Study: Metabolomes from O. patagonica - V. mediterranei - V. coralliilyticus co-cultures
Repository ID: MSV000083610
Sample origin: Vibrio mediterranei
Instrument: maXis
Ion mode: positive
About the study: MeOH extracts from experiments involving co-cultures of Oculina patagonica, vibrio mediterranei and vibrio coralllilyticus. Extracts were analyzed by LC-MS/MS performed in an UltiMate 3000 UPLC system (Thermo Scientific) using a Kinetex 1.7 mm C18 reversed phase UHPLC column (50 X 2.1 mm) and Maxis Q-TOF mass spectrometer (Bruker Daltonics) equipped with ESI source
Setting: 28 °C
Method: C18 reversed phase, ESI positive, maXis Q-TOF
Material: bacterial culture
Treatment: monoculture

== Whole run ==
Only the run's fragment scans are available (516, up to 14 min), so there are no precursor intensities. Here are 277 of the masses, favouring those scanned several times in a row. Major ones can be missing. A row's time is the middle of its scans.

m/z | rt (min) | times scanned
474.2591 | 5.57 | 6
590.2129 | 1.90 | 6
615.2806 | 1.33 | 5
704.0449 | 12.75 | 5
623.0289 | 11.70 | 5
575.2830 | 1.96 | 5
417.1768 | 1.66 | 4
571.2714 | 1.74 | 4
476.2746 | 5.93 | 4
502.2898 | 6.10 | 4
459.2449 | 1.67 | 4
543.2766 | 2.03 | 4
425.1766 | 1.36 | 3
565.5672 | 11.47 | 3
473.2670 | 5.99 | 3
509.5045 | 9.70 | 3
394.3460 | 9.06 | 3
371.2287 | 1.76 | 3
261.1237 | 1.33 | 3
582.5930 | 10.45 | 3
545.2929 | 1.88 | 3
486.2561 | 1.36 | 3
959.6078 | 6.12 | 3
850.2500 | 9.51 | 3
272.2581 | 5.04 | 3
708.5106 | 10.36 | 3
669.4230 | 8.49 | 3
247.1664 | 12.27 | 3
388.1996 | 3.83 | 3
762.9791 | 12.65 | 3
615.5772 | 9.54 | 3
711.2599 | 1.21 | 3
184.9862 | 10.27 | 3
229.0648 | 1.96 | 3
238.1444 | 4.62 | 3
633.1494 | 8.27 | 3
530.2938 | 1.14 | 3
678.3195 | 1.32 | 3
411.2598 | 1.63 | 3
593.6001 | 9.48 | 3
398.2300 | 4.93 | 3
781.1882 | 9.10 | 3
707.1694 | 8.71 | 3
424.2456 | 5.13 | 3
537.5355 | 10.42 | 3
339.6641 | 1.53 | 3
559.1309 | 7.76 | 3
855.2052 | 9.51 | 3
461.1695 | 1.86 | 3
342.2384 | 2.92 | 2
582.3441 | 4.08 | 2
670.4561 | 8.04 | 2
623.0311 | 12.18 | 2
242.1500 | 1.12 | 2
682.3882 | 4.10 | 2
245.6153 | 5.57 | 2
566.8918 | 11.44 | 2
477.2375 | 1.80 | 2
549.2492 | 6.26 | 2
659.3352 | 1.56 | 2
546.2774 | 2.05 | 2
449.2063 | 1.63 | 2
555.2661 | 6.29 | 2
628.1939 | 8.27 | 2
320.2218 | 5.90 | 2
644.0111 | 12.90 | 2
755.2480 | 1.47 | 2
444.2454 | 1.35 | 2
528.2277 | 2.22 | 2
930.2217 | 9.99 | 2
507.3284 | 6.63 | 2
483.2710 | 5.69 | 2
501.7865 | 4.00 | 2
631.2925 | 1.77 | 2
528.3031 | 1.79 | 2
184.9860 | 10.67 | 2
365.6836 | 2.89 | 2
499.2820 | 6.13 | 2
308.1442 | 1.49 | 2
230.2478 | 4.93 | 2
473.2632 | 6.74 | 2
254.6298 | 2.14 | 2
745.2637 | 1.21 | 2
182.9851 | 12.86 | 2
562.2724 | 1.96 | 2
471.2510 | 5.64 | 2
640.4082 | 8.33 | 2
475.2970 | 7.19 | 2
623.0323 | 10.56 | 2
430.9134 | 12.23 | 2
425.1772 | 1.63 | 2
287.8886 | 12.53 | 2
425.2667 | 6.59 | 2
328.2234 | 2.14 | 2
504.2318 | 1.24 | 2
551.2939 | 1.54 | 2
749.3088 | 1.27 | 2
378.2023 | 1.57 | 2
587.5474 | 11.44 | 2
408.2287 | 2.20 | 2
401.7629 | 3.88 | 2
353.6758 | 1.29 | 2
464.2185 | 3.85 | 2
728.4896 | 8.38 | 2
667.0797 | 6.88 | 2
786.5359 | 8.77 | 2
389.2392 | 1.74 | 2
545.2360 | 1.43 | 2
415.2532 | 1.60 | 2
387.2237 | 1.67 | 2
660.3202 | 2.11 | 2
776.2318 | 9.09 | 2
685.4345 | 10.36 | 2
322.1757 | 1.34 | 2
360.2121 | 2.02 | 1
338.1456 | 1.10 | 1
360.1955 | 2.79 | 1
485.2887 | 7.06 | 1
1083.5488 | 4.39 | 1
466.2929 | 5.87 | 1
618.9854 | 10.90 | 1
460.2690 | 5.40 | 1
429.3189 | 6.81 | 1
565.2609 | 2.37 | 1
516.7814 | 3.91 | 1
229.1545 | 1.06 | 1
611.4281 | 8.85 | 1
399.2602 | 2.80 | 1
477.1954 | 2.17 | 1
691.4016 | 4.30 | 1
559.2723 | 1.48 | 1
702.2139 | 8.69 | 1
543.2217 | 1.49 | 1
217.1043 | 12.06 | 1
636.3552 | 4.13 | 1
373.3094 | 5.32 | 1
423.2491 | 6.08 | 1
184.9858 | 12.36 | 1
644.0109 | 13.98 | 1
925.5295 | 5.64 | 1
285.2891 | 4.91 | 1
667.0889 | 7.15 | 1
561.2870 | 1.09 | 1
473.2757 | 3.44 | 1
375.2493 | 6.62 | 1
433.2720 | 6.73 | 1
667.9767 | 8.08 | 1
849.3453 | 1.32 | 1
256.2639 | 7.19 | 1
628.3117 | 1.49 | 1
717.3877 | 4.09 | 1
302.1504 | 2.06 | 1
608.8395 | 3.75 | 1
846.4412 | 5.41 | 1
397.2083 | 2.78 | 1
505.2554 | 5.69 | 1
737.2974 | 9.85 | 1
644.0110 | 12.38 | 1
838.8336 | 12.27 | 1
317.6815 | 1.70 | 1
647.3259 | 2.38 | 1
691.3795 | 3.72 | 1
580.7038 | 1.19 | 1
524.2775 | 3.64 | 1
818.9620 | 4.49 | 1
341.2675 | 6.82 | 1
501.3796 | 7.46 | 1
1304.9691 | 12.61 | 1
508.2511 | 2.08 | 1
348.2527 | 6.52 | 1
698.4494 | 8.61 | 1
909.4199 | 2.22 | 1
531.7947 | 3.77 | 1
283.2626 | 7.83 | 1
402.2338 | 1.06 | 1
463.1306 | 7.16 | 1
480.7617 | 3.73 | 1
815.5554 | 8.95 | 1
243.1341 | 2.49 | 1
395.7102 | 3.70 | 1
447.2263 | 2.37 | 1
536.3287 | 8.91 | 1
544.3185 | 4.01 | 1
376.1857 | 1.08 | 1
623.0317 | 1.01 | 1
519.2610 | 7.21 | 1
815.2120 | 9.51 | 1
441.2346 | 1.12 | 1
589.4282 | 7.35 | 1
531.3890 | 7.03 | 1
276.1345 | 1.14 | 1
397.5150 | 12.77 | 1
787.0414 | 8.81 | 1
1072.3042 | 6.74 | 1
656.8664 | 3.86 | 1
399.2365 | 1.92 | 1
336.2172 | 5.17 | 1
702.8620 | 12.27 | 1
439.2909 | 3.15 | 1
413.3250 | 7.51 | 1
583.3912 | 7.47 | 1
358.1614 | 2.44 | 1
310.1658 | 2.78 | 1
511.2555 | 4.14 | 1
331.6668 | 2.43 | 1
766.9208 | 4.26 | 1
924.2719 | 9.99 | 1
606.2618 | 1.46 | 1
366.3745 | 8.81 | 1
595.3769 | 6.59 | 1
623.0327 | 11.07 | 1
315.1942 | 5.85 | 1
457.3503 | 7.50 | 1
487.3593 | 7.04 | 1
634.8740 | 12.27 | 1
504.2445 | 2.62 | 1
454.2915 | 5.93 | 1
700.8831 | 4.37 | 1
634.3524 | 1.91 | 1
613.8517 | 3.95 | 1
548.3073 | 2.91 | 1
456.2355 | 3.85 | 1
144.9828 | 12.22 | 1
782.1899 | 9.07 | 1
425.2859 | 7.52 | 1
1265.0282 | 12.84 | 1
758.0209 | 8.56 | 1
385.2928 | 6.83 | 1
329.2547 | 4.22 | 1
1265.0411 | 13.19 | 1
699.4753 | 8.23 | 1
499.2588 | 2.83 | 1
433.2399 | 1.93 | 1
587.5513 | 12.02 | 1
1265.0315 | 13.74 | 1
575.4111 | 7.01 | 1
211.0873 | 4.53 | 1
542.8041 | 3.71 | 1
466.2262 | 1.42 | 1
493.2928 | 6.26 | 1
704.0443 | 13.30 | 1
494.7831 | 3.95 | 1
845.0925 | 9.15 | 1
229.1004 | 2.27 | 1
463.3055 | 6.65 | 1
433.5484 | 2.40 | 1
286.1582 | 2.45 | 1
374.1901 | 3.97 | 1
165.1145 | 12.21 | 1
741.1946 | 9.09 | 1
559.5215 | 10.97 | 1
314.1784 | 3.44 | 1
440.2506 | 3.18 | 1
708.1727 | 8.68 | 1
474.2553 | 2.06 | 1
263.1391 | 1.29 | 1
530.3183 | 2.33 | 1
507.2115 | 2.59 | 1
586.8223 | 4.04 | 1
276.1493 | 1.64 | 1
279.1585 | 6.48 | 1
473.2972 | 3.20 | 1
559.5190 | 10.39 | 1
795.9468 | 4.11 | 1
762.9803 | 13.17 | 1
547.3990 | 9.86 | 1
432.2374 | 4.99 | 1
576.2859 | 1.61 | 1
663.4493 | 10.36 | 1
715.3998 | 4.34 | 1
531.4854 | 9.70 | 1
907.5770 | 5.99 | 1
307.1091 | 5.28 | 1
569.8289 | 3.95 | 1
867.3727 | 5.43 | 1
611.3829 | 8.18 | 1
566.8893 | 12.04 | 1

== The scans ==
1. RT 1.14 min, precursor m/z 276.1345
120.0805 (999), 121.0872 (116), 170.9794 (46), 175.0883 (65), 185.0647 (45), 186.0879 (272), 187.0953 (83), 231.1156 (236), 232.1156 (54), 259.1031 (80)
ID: [M+H]+ of C14H17N3O3; a weak lead is Cyclo(S-Phe-S-Gln), NC(=O)CCC1NC(=O)C(Cc2ccccc2)NC1=O or something close to it. (p = 0.62). Class: Carboxylic acids and derivatives.
Peak assignments: 186.0879 = C7H12N3O3+ (C7H6 lost) | 121.0872 = C5H13O3+ | 120.0805 = C8H10N+

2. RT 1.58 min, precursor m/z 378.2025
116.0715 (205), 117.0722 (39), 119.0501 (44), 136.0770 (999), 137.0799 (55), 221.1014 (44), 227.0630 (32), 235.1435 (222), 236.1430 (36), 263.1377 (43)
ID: [M+H]+ of C19H27N3O5; probably Tyr-Val-Pro, CC(C)C(NC(=O)C(N)Cc1ccc(O)cc1)C(=O)N1CCCC1C(=O)O or a near isomer. (p = 0.76). Class: Carboxylic acids and derivatives.
Peak assignments: 263.1377 = C14H19N2O3+ | 235.1435 = C13H19N2O2+ | 136.0770 = C8H10NO+ | 119.0501 = C8H7O+ | 116.0715 = C5H10NO2+

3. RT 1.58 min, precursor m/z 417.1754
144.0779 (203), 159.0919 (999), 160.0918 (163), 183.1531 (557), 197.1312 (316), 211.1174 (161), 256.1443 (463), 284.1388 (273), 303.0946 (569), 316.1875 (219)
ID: [M+H]+ of C20H24N4O6; probably O=C(O)CC(NC(=O)C(Cc1c[nH]c2ccccc12)NC(=O)C1CCCN1)C(=O)O or a near isomer. This scan alone may not settle the call. (p = 0.73).
Peak assignments: 284.1388 = C16H18N3O2+ | 256.1443 = C15H18N3O+ | 197.1312 = C15H17+ | 159.0919 = C10H11N2+ | 144.0779 = C5H10N3O2+

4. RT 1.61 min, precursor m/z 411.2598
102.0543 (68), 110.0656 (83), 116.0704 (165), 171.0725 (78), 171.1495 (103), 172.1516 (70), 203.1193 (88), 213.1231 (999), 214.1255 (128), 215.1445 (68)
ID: [M+H]+ of C20H34N4O5; probably CC(C)C(N)C(=O)NC(C(=O)N1CCCC1C(=O)N1CCCC1C(=O)O)C(C)C or a near isomer. (p = 0.73). Class: Polypeptides. This scan alone may not settle the call.
Peak assignments: 215.1445 = C15H19O+ | 213.1231 = C10H17N2O3+ | 203.1193 = C12H15N2O+ | 171.1495 = C9H19N2O+ | 116.0704 = C5H10NO2+ | 102.0543 = C4H8NO2+

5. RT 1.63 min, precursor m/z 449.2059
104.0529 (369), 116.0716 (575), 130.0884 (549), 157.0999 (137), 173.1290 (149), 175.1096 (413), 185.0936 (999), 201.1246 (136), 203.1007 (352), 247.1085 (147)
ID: [M+H]+ of C18H32N4O7S; a weak lead is CSCCC(NC(=O)C(NC(=O)C(N)C(C)O)C(C)O)C(=O)N1CCCC1C(=O)O or something close to it. (p = 0.68).
Peak assignments: 201.1246 = C9H17N2O3+ | 185.0936 = C8H13N2O3+ | 173.1290 = C8H17N2O2+ | 116.0716 = C5H10NO2+ | 104.0529 = C4H10NS+

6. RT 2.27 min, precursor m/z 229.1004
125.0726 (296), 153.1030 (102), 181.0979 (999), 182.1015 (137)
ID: [M+H]+ of C10H16N2O2S; a weak lead is cyclo(methionylpropyl), CSCCC1NC(=O)C2CCCN2C1=O or something close to it. (p = 0.59).
Peak assignments: 181.0979 = C9H13N2O2+ (CH4S lost) | 153.1030 = C8H13N2O+ (C2H4OS lost)

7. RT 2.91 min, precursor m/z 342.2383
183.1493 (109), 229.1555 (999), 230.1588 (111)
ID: diprotin A, CCC(C)C(N)C(=O)N1CCCC1C(=O)NC(C(=O)O)C(C)CC or a close isomer (C17H31N3O4, [M+H]+). (p = 0.97). Class: Carboxylic acids and derivatives.
Peak assignments: 229.1555 = C11H21N2O3+ | 183.1493 = C10H19N2O+
Ranked candidates for C17H31N3O4 [M+H]+: diprotin A, CCC(C)C(N)C(=O)N1CCCC1C(=O)NC(C(=O)O)C(C)CC 0.19 | Leu-Pro-Ile, CCC(C)C(NC(=O)C1CCCN1C(=O)C(N)CC(C)C)C(=O)O 0.07 | Ile-Pro-Leu, CCC(C)C(N)C(=O)N1CCCC1C(=O)NC(CC(C)C)C(=O)O 0.06 | Leu-Pro-Leu, CC(C)CC(N)C(=O)N1CCCC1C(=O)NC(CC(C)C)C(=O)O 0.05 | none of these 0.63

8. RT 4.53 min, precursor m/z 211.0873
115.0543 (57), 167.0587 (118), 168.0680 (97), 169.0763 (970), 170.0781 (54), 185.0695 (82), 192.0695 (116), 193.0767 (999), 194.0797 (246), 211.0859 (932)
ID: [M+H]+ of C13H10N2O. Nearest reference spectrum 1-acetyl beta carboline, c1ccc2[nH]c3c(C(C)=O)nccc3c2c1; the fit is partial, so an isomer is as likely. Class: Alkaloids and derivatives > Harmala alkaloids.
Peak assignments: 211.0859 = C13H11N2O+ precursor | 193.0767 = C13H9N2+ (H2O lost) | 185.0695 = C11H9N2O+ (C2H2 lost) | 169.0763 = C11H9N2+ (C2H2O lost)

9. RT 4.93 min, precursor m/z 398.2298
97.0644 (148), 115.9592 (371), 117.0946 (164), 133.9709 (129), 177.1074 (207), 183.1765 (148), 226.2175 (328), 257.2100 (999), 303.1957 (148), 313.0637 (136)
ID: [M+H]+ of LPE 12:0, C17H36NO7P (rule-based lipid annotation).
Peak assignments: 257.2100 = C15H29O3+ | 226.2175 = C14H28NO+ | 97.0644 = C6H9O+

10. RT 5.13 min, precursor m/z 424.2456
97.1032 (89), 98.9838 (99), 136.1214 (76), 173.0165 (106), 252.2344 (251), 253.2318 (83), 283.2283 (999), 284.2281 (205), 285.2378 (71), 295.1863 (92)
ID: lysophosphatidylethanolamine; LPE 14:1; C19H38NO7P; [M+H]+.
Peak assignments: 283.2283 = C17H31O3+ | 252.2344 = C16H30NO+ | 98.9838 = H4O4P+

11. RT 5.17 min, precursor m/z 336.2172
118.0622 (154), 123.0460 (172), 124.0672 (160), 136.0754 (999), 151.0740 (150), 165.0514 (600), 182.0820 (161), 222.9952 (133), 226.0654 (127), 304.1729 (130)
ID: [M+H]+ of C19H29NO4; probably C10:0 N-Acyl Tyrosine, CCCCCCCCCC(=O)NC(Cc1ccc(O)cc1)C(=O)O or a near isomer. Some main peaks are unassigned, so the spectrum may be mixed.

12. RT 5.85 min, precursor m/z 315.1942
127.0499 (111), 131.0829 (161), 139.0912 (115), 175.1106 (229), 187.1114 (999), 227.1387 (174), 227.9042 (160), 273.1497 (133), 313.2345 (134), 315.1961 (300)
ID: [M+H]+ of C20H26O3; a weak lead is CC(C)c1ccc2c(c1)C(=O)CC1C(C)(C(=O)O)CCCC21C or something close to it. (p = 0.51).
Peak assignments: 315.1961 = C20H27O3+ precursor | 273.1497 = C17H21O3+ (C3H6 lost) | 187.1114 = C13H15O+ | 175.1106 = C12H15O+
Ranked candidates for C20H26O3 [M+H]+: CC(C)c1ccc2c(c1)C(=O)CC1C(C)(C(=O)O)CCCC21C 0.36 | none of these 0.64

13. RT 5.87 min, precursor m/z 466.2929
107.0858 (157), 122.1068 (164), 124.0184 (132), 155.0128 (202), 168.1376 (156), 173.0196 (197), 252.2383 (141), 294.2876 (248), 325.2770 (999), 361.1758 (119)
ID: Fragments are those of a lysophosphatidylethanolamine. Mass fits LPE 17:1, C22H44NO7P, as [M+H]+. The chain is known only by its carbons and double bonds.
Peak assignments: 168.1376 = C10H18NO+ | 107.0858 = C8H11+

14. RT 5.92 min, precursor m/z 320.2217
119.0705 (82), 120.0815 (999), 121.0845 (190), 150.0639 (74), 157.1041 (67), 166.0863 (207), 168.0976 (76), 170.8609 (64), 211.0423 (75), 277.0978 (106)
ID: [M+H]+ of C19H29NO3; probably Phe-C10:0, CCCCCCCCCC(=O)NC(Cc1ccccc1)C(=O)O or a near isomer. (p = 0.77). Class: Carboxylic acids and derivatives.
Peak assignments: 166.0863 = C9H12NO2+ | 120.0815 = C8H10N+ | 119.0705 = C5H11O3+
Ranked candidates for C19H29NO3 [M+H]+: Phe-C10:0, CCCCCCCCCC(=O)NC(Cc1ccccc1)C(=O)O 0.36 | 2-(3,7-dimethyloctanoylamino)-3-phenylpropanoic acid, CC(C)CCCC(C)CC(=O)NC(Cc1ccccc1)C(=O)O 0.07 | none of these 0.57

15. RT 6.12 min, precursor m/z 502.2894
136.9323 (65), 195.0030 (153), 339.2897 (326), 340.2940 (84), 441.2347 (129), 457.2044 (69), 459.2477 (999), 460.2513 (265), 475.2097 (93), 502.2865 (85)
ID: C23H46NO7P, [M+Na]+: LPE 18:1 or an isomer (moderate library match). Compound class: lysophosphatidylethanolamine.
Peak assignments: 502.2865 = C23H46NNaO7P+ precursor | 459.2477 = C21H41NaO7P+ (C2H5N lost) | 441.2347 = C21H39NaO6P+ (C2H7NO lost) | 195.0030 = C3H9NaO6P+

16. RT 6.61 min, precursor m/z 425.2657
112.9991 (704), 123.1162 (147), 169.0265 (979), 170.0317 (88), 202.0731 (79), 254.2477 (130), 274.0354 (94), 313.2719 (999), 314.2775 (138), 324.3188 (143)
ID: [M+H]+ of C20H41O7P; a weak lead is CCCCCCCCCCCCCCCC(=O)OCC(O)COP(=O)(O)OC or something close to it. (p = 0.59). Class: Glycerophospholipids.
Peak assignments: 313.2719 = C19H37O3+ | 169.0265 = C4H10O5P+ | 123.1162 = C9H15+ | 112.9991 = CH6O4P+

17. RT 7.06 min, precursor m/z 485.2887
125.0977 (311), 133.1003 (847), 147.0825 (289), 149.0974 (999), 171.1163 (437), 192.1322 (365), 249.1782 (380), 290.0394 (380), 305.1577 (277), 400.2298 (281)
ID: Likely CCCc1ccc(C2OC(C(O)CO)C3OC(c4ccc(CCC)cc4)OC(CCC)C3O2)cc1 (C29H40O6, [M+H]+). Some main peaks are unassigned, so the spectrum may be mixed.

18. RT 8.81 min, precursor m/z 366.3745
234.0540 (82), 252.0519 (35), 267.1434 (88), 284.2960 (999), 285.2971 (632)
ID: [M+H]+ of C24H47NO; probably N-cyclohexyloctadecanamide, CCCCCCCCCCCCCCCCCC(=O)NC1CCCCC1 or a near isomer. This scan alone may not settle the call. (p = 0.73).
Peak assignments: 284.2960 = C18H38NO+ (C6H10 lost)

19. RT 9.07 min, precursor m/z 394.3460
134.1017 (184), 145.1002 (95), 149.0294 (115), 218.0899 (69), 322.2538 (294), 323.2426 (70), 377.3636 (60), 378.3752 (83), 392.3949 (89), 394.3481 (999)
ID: Likely DODPA, CC(C)(C)CC(C)(C)c1ccc(Nc2ccc(C(C)(C)CC(C)(C)C)cc2)cc1 (C28H43N, [M+H]+).

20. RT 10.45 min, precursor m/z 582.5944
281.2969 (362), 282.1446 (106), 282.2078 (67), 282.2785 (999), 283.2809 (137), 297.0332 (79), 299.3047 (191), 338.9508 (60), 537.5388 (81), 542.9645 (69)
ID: [M+NH4]+ of C36H72N2O2; a weak lead is N-[2-(hexadecanoylamino)ethyl]octadecanamide, CCCCCCCCCCCCCCCCCC(=O)NCCNC(=O)CCCCCCCCCCCCCCC or something close to it. (p = 0.53).
Peak assignments: 537.5388 = C34H69N2O2+ (C2H7N lost) | 299.3047 = C18H39N2O+ | 282.2785 = C18H36NO+ | 281.2969 = C18H37N2+

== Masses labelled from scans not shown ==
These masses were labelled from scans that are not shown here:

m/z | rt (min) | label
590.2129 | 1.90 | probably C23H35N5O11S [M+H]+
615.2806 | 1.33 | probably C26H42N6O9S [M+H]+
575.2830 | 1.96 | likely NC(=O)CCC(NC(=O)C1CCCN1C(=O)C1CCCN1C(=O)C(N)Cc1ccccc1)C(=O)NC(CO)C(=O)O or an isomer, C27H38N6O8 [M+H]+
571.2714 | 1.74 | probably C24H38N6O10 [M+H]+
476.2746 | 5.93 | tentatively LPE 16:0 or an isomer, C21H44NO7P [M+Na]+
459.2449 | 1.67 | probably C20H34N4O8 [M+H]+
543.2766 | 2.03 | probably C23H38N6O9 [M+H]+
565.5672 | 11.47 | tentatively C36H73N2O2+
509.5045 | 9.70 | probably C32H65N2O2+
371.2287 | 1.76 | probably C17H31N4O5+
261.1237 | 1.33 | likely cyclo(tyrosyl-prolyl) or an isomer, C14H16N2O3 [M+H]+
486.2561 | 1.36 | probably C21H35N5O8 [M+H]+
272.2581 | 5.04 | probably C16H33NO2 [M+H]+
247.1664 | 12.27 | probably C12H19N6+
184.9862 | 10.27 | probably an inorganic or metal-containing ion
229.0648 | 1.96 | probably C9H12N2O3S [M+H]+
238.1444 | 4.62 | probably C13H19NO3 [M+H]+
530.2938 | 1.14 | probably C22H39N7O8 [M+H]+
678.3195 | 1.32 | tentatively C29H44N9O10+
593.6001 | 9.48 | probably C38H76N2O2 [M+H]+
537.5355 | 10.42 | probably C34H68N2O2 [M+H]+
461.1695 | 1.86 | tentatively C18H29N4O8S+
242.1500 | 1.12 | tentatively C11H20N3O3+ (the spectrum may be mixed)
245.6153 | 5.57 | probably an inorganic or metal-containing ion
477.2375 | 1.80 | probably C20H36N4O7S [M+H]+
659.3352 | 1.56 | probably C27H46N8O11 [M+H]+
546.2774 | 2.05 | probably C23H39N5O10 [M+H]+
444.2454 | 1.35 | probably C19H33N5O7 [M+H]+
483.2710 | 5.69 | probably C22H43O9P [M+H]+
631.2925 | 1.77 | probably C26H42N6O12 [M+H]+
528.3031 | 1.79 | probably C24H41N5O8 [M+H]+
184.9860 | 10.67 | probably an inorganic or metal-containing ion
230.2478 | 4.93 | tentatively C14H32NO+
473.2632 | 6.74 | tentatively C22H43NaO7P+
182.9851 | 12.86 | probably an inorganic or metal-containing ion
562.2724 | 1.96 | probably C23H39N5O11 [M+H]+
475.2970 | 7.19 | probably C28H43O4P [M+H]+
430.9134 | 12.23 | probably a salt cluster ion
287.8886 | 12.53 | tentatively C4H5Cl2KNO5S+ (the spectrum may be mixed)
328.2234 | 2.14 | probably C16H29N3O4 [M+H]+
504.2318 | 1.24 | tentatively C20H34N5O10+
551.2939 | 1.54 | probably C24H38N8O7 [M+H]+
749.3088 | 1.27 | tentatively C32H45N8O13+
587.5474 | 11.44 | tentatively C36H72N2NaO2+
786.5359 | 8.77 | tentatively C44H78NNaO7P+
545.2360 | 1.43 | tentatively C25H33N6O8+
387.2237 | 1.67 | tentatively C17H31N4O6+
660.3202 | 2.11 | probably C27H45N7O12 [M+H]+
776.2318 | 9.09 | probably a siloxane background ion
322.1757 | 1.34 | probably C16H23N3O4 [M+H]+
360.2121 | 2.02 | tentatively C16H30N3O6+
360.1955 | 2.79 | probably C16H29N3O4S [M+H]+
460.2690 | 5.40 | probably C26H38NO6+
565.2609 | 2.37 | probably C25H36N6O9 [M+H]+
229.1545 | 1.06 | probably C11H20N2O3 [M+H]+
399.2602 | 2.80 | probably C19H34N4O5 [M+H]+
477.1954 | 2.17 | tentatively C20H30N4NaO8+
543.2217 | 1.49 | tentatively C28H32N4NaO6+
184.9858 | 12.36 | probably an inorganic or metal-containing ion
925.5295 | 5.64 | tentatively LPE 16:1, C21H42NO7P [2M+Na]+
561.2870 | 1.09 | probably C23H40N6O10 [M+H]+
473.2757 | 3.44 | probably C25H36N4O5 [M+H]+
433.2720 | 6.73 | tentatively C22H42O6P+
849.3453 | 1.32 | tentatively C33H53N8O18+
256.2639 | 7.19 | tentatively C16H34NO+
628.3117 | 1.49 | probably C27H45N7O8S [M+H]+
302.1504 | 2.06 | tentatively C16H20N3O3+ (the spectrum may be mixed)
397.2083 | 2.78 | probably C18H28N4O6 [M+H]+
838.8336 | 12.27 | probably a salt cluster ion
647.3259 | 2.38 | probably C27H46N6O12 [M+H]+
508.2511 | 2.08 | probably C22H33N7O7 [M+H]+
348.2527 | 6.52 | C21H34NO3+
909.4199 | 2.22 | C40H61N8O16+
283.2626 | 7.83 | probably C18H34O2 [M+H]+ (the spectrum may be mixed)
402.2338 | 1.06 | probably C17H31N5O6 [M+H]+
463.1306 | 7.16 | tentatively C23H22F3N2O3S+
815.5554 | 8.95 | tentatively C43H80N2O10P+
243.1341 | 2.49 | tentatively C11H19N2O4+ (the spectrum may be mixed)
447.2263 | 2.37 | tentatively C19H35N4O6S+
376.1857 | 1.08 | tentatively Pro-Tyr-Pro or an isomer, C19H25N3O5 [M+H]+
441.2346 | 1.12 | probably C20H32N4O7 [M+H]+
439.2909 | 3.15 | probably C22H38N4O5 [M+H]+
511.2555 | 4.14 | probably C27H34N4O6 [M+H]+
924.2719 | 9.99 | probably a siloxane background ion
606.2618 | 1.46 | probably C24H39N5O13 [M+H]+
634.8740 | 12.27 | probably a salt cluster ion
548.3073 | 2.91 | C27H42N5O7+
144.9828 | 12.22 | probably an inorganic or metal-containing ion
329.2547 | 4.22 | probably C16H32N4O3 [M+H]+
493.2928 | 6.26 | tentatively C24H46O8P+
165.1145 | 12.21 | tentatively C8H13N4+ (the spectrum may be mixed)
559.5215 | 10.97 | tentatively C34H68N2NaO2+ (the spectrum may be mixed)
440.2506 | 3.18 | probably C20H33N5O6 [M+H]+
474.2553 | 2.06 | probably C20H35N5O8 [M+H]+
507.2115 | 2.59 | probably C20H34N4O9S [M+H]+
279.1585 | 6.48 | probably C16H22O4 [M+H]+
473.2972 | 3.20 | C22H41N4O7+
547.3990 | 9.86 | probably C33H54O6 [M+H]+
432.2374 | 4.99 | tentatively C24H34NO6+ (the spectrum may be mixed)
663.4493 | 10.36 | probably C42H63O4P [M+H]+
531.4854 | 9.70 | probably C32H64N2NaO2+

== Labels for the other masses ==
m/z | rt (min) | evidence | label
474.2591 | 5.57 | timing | probably [M+Na]+ of the molecule that gives 925.5295 (tentatively LPE 16:1)
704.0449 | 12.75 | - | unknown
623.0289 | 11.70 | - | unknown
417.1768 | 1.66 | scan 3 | likely O=C(O)CC(NC(=O)C(Cc1c[nH]c2ccccc12)NC(=O)C1CCCN1)C(=O)O or an isomer, C20H24N4O6 [M+H]+
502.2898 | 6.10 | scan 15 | tentatively LPE 18:1 or an isomer, C23H46NO7P [M+Na]+
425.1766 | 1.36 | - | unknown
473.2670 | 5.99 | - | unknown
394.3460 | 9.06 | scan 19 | likely DODPA, C28H43N [M+H]+, usually a lab contaminant
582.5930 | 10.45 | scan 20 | tentatively N-[2-(hexadecanoylamino)ethyl]octadecanamide or an isomer, C36H72N2O2 [M+NH4]+, usually a lab contaminant
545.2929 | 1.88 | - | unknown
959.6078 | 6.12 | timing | probably [2M+H]+ of the molecule that gives 502.2898 (tentatively LPE 18:1 or an isomer)
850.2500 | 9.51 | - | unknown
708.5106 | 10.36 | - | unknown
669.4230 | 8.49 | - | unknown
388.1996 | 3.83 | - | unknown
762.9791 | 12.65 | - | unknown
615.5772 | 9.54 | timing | probably [M+Na]+ of the molecule that gives 593.6001 (C38H76N2O2)
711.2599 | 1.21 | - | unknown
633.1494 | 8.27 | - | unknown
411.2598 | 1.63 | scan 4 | likely CC(C)C(N)C(=O)NC(C(=O)N1CCCC1C(=O)N1CCCC1C(=O)O)C(C)C or an isomer, C20H34N4O5 [M+H]+
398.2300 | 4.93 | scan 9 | LPE 12:0, C17H36NO7P [M+H]+
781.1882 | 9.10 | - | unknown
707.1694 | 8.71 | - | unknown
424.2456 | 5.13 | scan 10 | LPE 14:1, C19H38NO7P [M+H]+
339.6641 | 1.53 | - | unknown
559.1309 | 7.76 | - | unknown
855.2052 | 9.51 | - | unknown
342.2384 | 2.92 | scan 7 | diprotin A or an isomer, C17H31N3O4 [M+H]+
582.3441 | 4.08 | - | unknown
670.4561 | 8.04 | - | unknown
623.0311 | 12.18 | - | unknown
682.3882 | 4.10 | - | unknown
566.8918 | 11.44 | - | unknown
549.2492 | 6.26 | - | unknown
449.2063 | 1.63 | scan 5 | tentatively CSCCC(NC(=O)C(NC(=O)C(N)C(C)O)C(C)O)C(=O)N1CCCC1C(=O)O or an isomer, C18H32N4O7S [M+H]+
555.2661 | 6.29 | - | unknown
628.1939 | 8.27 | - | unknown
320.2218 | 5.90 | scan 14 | likely Phe-C10:0 or an isomer, C19H29NO3 [M+H]+
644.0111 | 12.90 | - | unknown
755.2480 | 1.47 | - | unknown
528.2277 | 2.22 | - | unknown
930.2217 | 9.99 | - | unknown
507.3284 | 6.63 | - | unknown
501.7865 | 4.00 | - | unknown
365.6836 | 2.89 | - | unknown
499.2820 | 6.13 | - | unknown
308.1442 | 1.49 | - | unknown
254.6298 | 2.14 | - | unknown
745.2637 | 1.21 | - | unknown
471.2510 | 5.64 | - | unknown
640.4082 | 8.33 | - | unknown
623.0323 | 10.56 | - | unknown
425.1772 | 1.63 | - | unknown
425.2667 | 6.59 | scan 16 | tentatively CCCCCCCCCCCCCCCC(=O)OCC(O)COP(=O)(O)OC or an isomer, C20H41O7P [M+H]+
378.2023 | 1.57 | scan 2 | likely Tyr-Val-Pro or an isomer, C19H27N3O5 [M+H]+
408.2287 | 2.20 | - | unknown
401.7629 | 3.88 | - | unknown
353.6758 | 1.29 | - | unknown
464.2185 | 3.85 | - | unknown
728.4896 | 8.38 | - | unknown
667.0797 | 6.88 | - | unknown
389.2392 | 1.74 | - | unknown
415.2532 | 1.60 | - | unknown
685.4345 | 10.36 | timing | probably [M+Na]+ of the molecule that gives 663.4493 (C42H63O4P)
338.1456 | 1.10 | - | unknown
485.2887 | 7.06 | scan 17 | likely CCCc1ccc(C2OC(C(O)CO)C3OC(c4ccc(CCC)cc4)OC(CCC)C3O2)cc1, C29H40O6 [M+H]+ (the spectrum may be mixed)
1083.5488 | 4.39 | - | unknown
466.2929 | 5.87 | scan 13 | LPE 17:1, C22H44NO7P [M+H]+
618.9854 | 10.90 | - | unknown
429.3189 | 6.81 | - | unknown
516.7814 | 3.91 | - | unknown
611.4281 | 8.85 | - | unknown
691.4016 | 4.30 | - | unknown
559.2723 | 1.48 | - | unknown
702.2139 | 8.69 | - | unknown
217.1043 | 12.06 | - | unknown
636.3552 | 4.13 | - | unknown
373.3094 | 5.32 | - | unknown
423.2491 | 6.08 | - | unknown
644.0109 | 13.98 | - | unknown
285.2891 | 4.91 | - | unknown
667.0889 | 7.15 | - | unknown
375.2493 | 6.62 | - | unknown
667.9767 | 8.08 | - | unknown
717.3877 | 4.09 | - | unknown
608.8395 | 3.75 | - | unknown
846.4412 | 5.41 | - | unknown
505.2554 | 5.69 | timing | probably [M+Na]+ of the molecule that gives 483.2710 (C22H43O9P)
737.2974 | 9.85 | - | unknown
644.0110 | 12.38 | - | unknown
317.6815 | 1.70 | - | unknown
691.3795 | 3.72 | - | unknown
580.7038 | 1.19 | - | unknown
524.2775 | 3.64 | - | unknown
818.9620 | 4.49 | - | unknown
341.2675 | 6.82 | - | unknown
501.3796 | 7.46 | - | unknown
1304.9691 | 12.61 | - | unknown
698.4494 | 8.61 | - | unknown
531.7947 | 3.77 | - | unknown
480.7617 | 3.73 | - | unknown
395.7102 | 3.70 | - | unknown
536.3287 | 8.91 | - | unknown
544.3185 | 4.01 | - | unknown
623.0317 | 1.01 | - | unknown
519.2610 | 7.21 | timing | probably [M+2Na-H]+ of the molecule that gives 475.2970 (C28H43O4P)
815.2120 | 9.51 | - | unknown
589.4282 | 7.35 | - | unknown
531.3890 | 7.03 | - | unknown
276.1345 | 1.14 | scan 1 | tentatively Cyclo(S-Phe-S-Gln) or an isomer, C14H17N3O3 [M+H]+
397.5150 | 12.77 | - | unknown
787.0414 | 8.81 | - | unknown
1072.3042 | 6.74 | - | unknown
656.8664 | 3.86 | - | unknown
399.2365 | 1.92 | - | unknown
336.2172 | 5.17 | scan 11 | likely C10:0 N-Acyl Tyrosine or an isomer, C19H29NO4 [M+H]+ (the spectrum may be mixed)
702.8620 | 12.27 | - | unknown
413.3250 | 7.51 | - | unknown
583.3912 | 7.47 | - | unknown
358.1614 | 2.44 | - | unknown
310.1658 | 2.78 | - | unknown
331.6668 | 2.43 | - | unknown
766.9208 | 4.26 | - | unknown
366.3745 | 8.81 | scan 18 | likely N-cyclohexyloctadecanamide or an isomer, C24H47NO [M+H]+, usually a lab contaminant
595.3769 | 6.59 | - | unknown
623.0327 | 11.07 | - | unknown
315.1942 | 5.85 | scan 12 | tentatively CC(C)c1ccc2c(c1)C(=O)CC1C(C)(C(=O)O)CCCC21C or an isomer, C20H26O3 [M+H]+
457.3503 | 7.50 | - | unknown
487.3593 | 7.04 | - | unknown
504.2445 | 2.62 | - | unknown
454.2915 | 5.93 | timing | probably [M+H]+ of the molecule that gives 476.2746 (tentatively LPE 16:0 or an isomer)
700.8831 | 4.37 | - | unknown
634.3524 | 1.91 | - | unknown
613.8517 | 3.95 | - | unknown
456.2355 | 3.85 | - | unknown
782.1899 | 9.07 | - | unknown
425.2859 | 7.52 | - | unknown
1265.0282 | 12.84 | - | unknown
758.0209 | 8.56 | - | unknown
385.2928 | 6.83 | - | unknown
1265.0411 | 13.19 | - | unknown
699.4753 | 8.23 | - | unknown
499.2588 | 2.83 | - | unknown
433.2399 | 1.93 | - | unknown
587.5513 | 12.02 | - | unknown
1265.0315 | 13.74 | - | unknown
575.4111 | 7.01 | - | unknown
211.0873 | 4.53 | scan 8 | tentatively 1-acetyl beta carboline or an isomer, C13H10N2O [M+H]+
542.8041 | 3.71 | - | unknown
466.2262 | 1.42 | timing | probably [M+Na]+ of the molecule that gives 444.2454 (C19H33N5O7)
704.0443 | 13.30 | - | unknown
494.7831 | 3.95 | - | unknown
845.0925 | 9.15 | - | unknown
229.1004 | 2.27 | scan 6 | tentatively cyclo(methionylpropyl) or an isomer, C10H16N2O2S [M+H]+
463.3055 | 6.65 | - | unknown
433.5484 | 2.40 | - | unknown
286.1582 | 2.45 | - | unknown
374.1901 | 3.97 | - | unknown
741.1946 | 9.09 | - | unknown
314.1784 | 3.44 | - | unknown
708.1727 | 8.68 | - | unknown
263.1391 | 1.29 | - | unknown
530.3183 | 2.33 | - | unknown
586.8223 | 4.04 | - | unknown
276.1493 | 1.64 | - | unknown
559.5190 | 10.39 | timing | probably [M+Na]+ of the molecule that gives 537.5355 (C34H68N2O2)
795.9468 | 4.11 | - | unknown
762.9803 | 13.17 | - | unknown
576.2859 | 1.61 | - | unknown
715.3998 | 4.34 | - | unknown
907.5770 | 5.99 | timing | probably [2M+H]+ of the molecule that gives 476.2746 (tentatively LPE 16:0 or an isomer)
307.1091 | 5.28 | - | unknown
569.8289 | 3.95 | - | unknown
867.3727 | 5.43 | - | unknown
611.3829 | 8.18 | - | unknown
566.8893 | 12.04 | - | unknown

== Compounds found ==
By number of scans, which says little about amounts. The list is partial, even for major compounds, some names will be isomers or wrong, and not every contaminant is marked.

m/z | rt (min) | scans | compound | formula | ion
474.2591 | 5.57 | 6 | tentatively LPE 16:1 | C21H42NO7P | probably [M+Na]+
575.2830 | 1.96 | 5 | likely NC(=O)CCC(NC(=O)C1CCCN1C(=O)C1CCCN1C(=O)C(N)Cc1ccccc1)C(=O)NC(CO)C(=O)O or an isomer | C27H38N6O8 | [M+H]+
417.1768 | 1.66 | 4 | likely O=C(O)CC(NC(=O)C(Cc1c[nH]c2ccccc12)NC(=O)C1CCCN1)C(=O)O or an isomer | C20H24N4O6 | [M+H]+
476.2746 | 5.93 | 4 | tentatively LPE 16:0 or an isomer | C21H44NO7P | [M+Na]+
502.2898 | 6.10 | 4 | tentatively LPE 18:1 or an isomer | C23H46NO7P | [M+Na]+
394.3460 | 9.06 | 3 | likely DODPA, usually a lab contaminant | C28H43N | [M+H]+
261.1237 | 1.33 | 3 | likely cyclo(tyrosyl-prolyl) or an isomer | C14H16N2O3 | [M+H]+
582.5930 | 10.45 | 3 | tentatively N-[2-(hexadecanoylamino)ethyl]octadecanamide or an isomer, usually a lab contaminant | C36H72N2O2 | [M+NH4]+
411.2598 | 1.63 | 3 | likely CC(C)C(N)C(=O)NC(C(=O)N1CCCC1C(=O)N1CCCC1C(=O)O)C(C)C or an isomer | C20H34N4O5 | [M+H]+
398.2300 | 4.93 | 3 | LPE 12:0 | C17H36NO7P | [M+H]+
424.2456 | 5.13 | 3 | LPE 14:1 | C19H38NO7P | [M+H]+
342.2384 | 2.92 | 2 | diprotin A or an isomer | C17H31N3O4 | [M+H]+
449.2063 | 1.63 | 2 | tentatively CSCCC(NC(=O)C(NC(=O)C(N)C(C)O)C(C)O)C(=O)N1CCCC1C(=O)O or an isomer | C18H32N4O7S | [M+H]+
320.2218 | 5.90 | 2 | likely Phe-C10:0 or an isomer | C19H29NO3 | [M+H]+
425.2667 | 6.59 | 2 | tentatively CCCCCCCCCCCCCCCC(=O)OCC(O)COP(=O)(O)OC or an isomer | C20H41O7P | [M+H]+
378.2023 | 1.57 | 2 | likely Tyr-Val-Pro or an isomer | C19H27N3O5 | [M+H]+
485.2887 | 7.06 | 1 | likely CCCc1ccc(C2OC(C(O)CO)C3OC(c4ccc(CCC)cc4)OC(CCC)C3O2)cc1 (the spectrum may be mixed) | C29H40O6 | [M+H]+
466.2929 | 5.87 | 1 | LPE 17:1 | C22H44NO7P | [M+H]+
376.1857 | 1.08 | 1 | tentatively Pro-Tyr-Pro or an isomer | C19H25N3O5 | [M+H]+
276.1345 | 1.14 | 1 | tentatively Cyclo(S-Phe-S-Gln) or an isomer | C14H17N3O3 | [M+H]+
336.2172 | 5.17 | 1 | likely C10:0 N-Acyl Tyrosine or an isomer (the spectrum may be mixed) | C19H29NO4 | [M+H]+
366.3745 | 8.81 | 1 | likely N-cyclohexyloctadecanamide or an isomer, usually a lab contaminant | C24H47NO | [M+H]+
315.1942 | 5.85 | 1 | tentatively CC(C)c1ccc2c(c1)C(=O)CC1C(C)(C(=O)O)CCCC21C or an isomer | C20H26O3 | [M+H]+
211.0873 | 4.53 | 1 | tentatively 1-acetyl beta carboline or an isomer | C13H10N2O | [M+H]+
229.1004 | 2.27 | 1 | tentatively cyclo(methionylpropyl) or an isomer | C10H16N2O2S | [M+H]+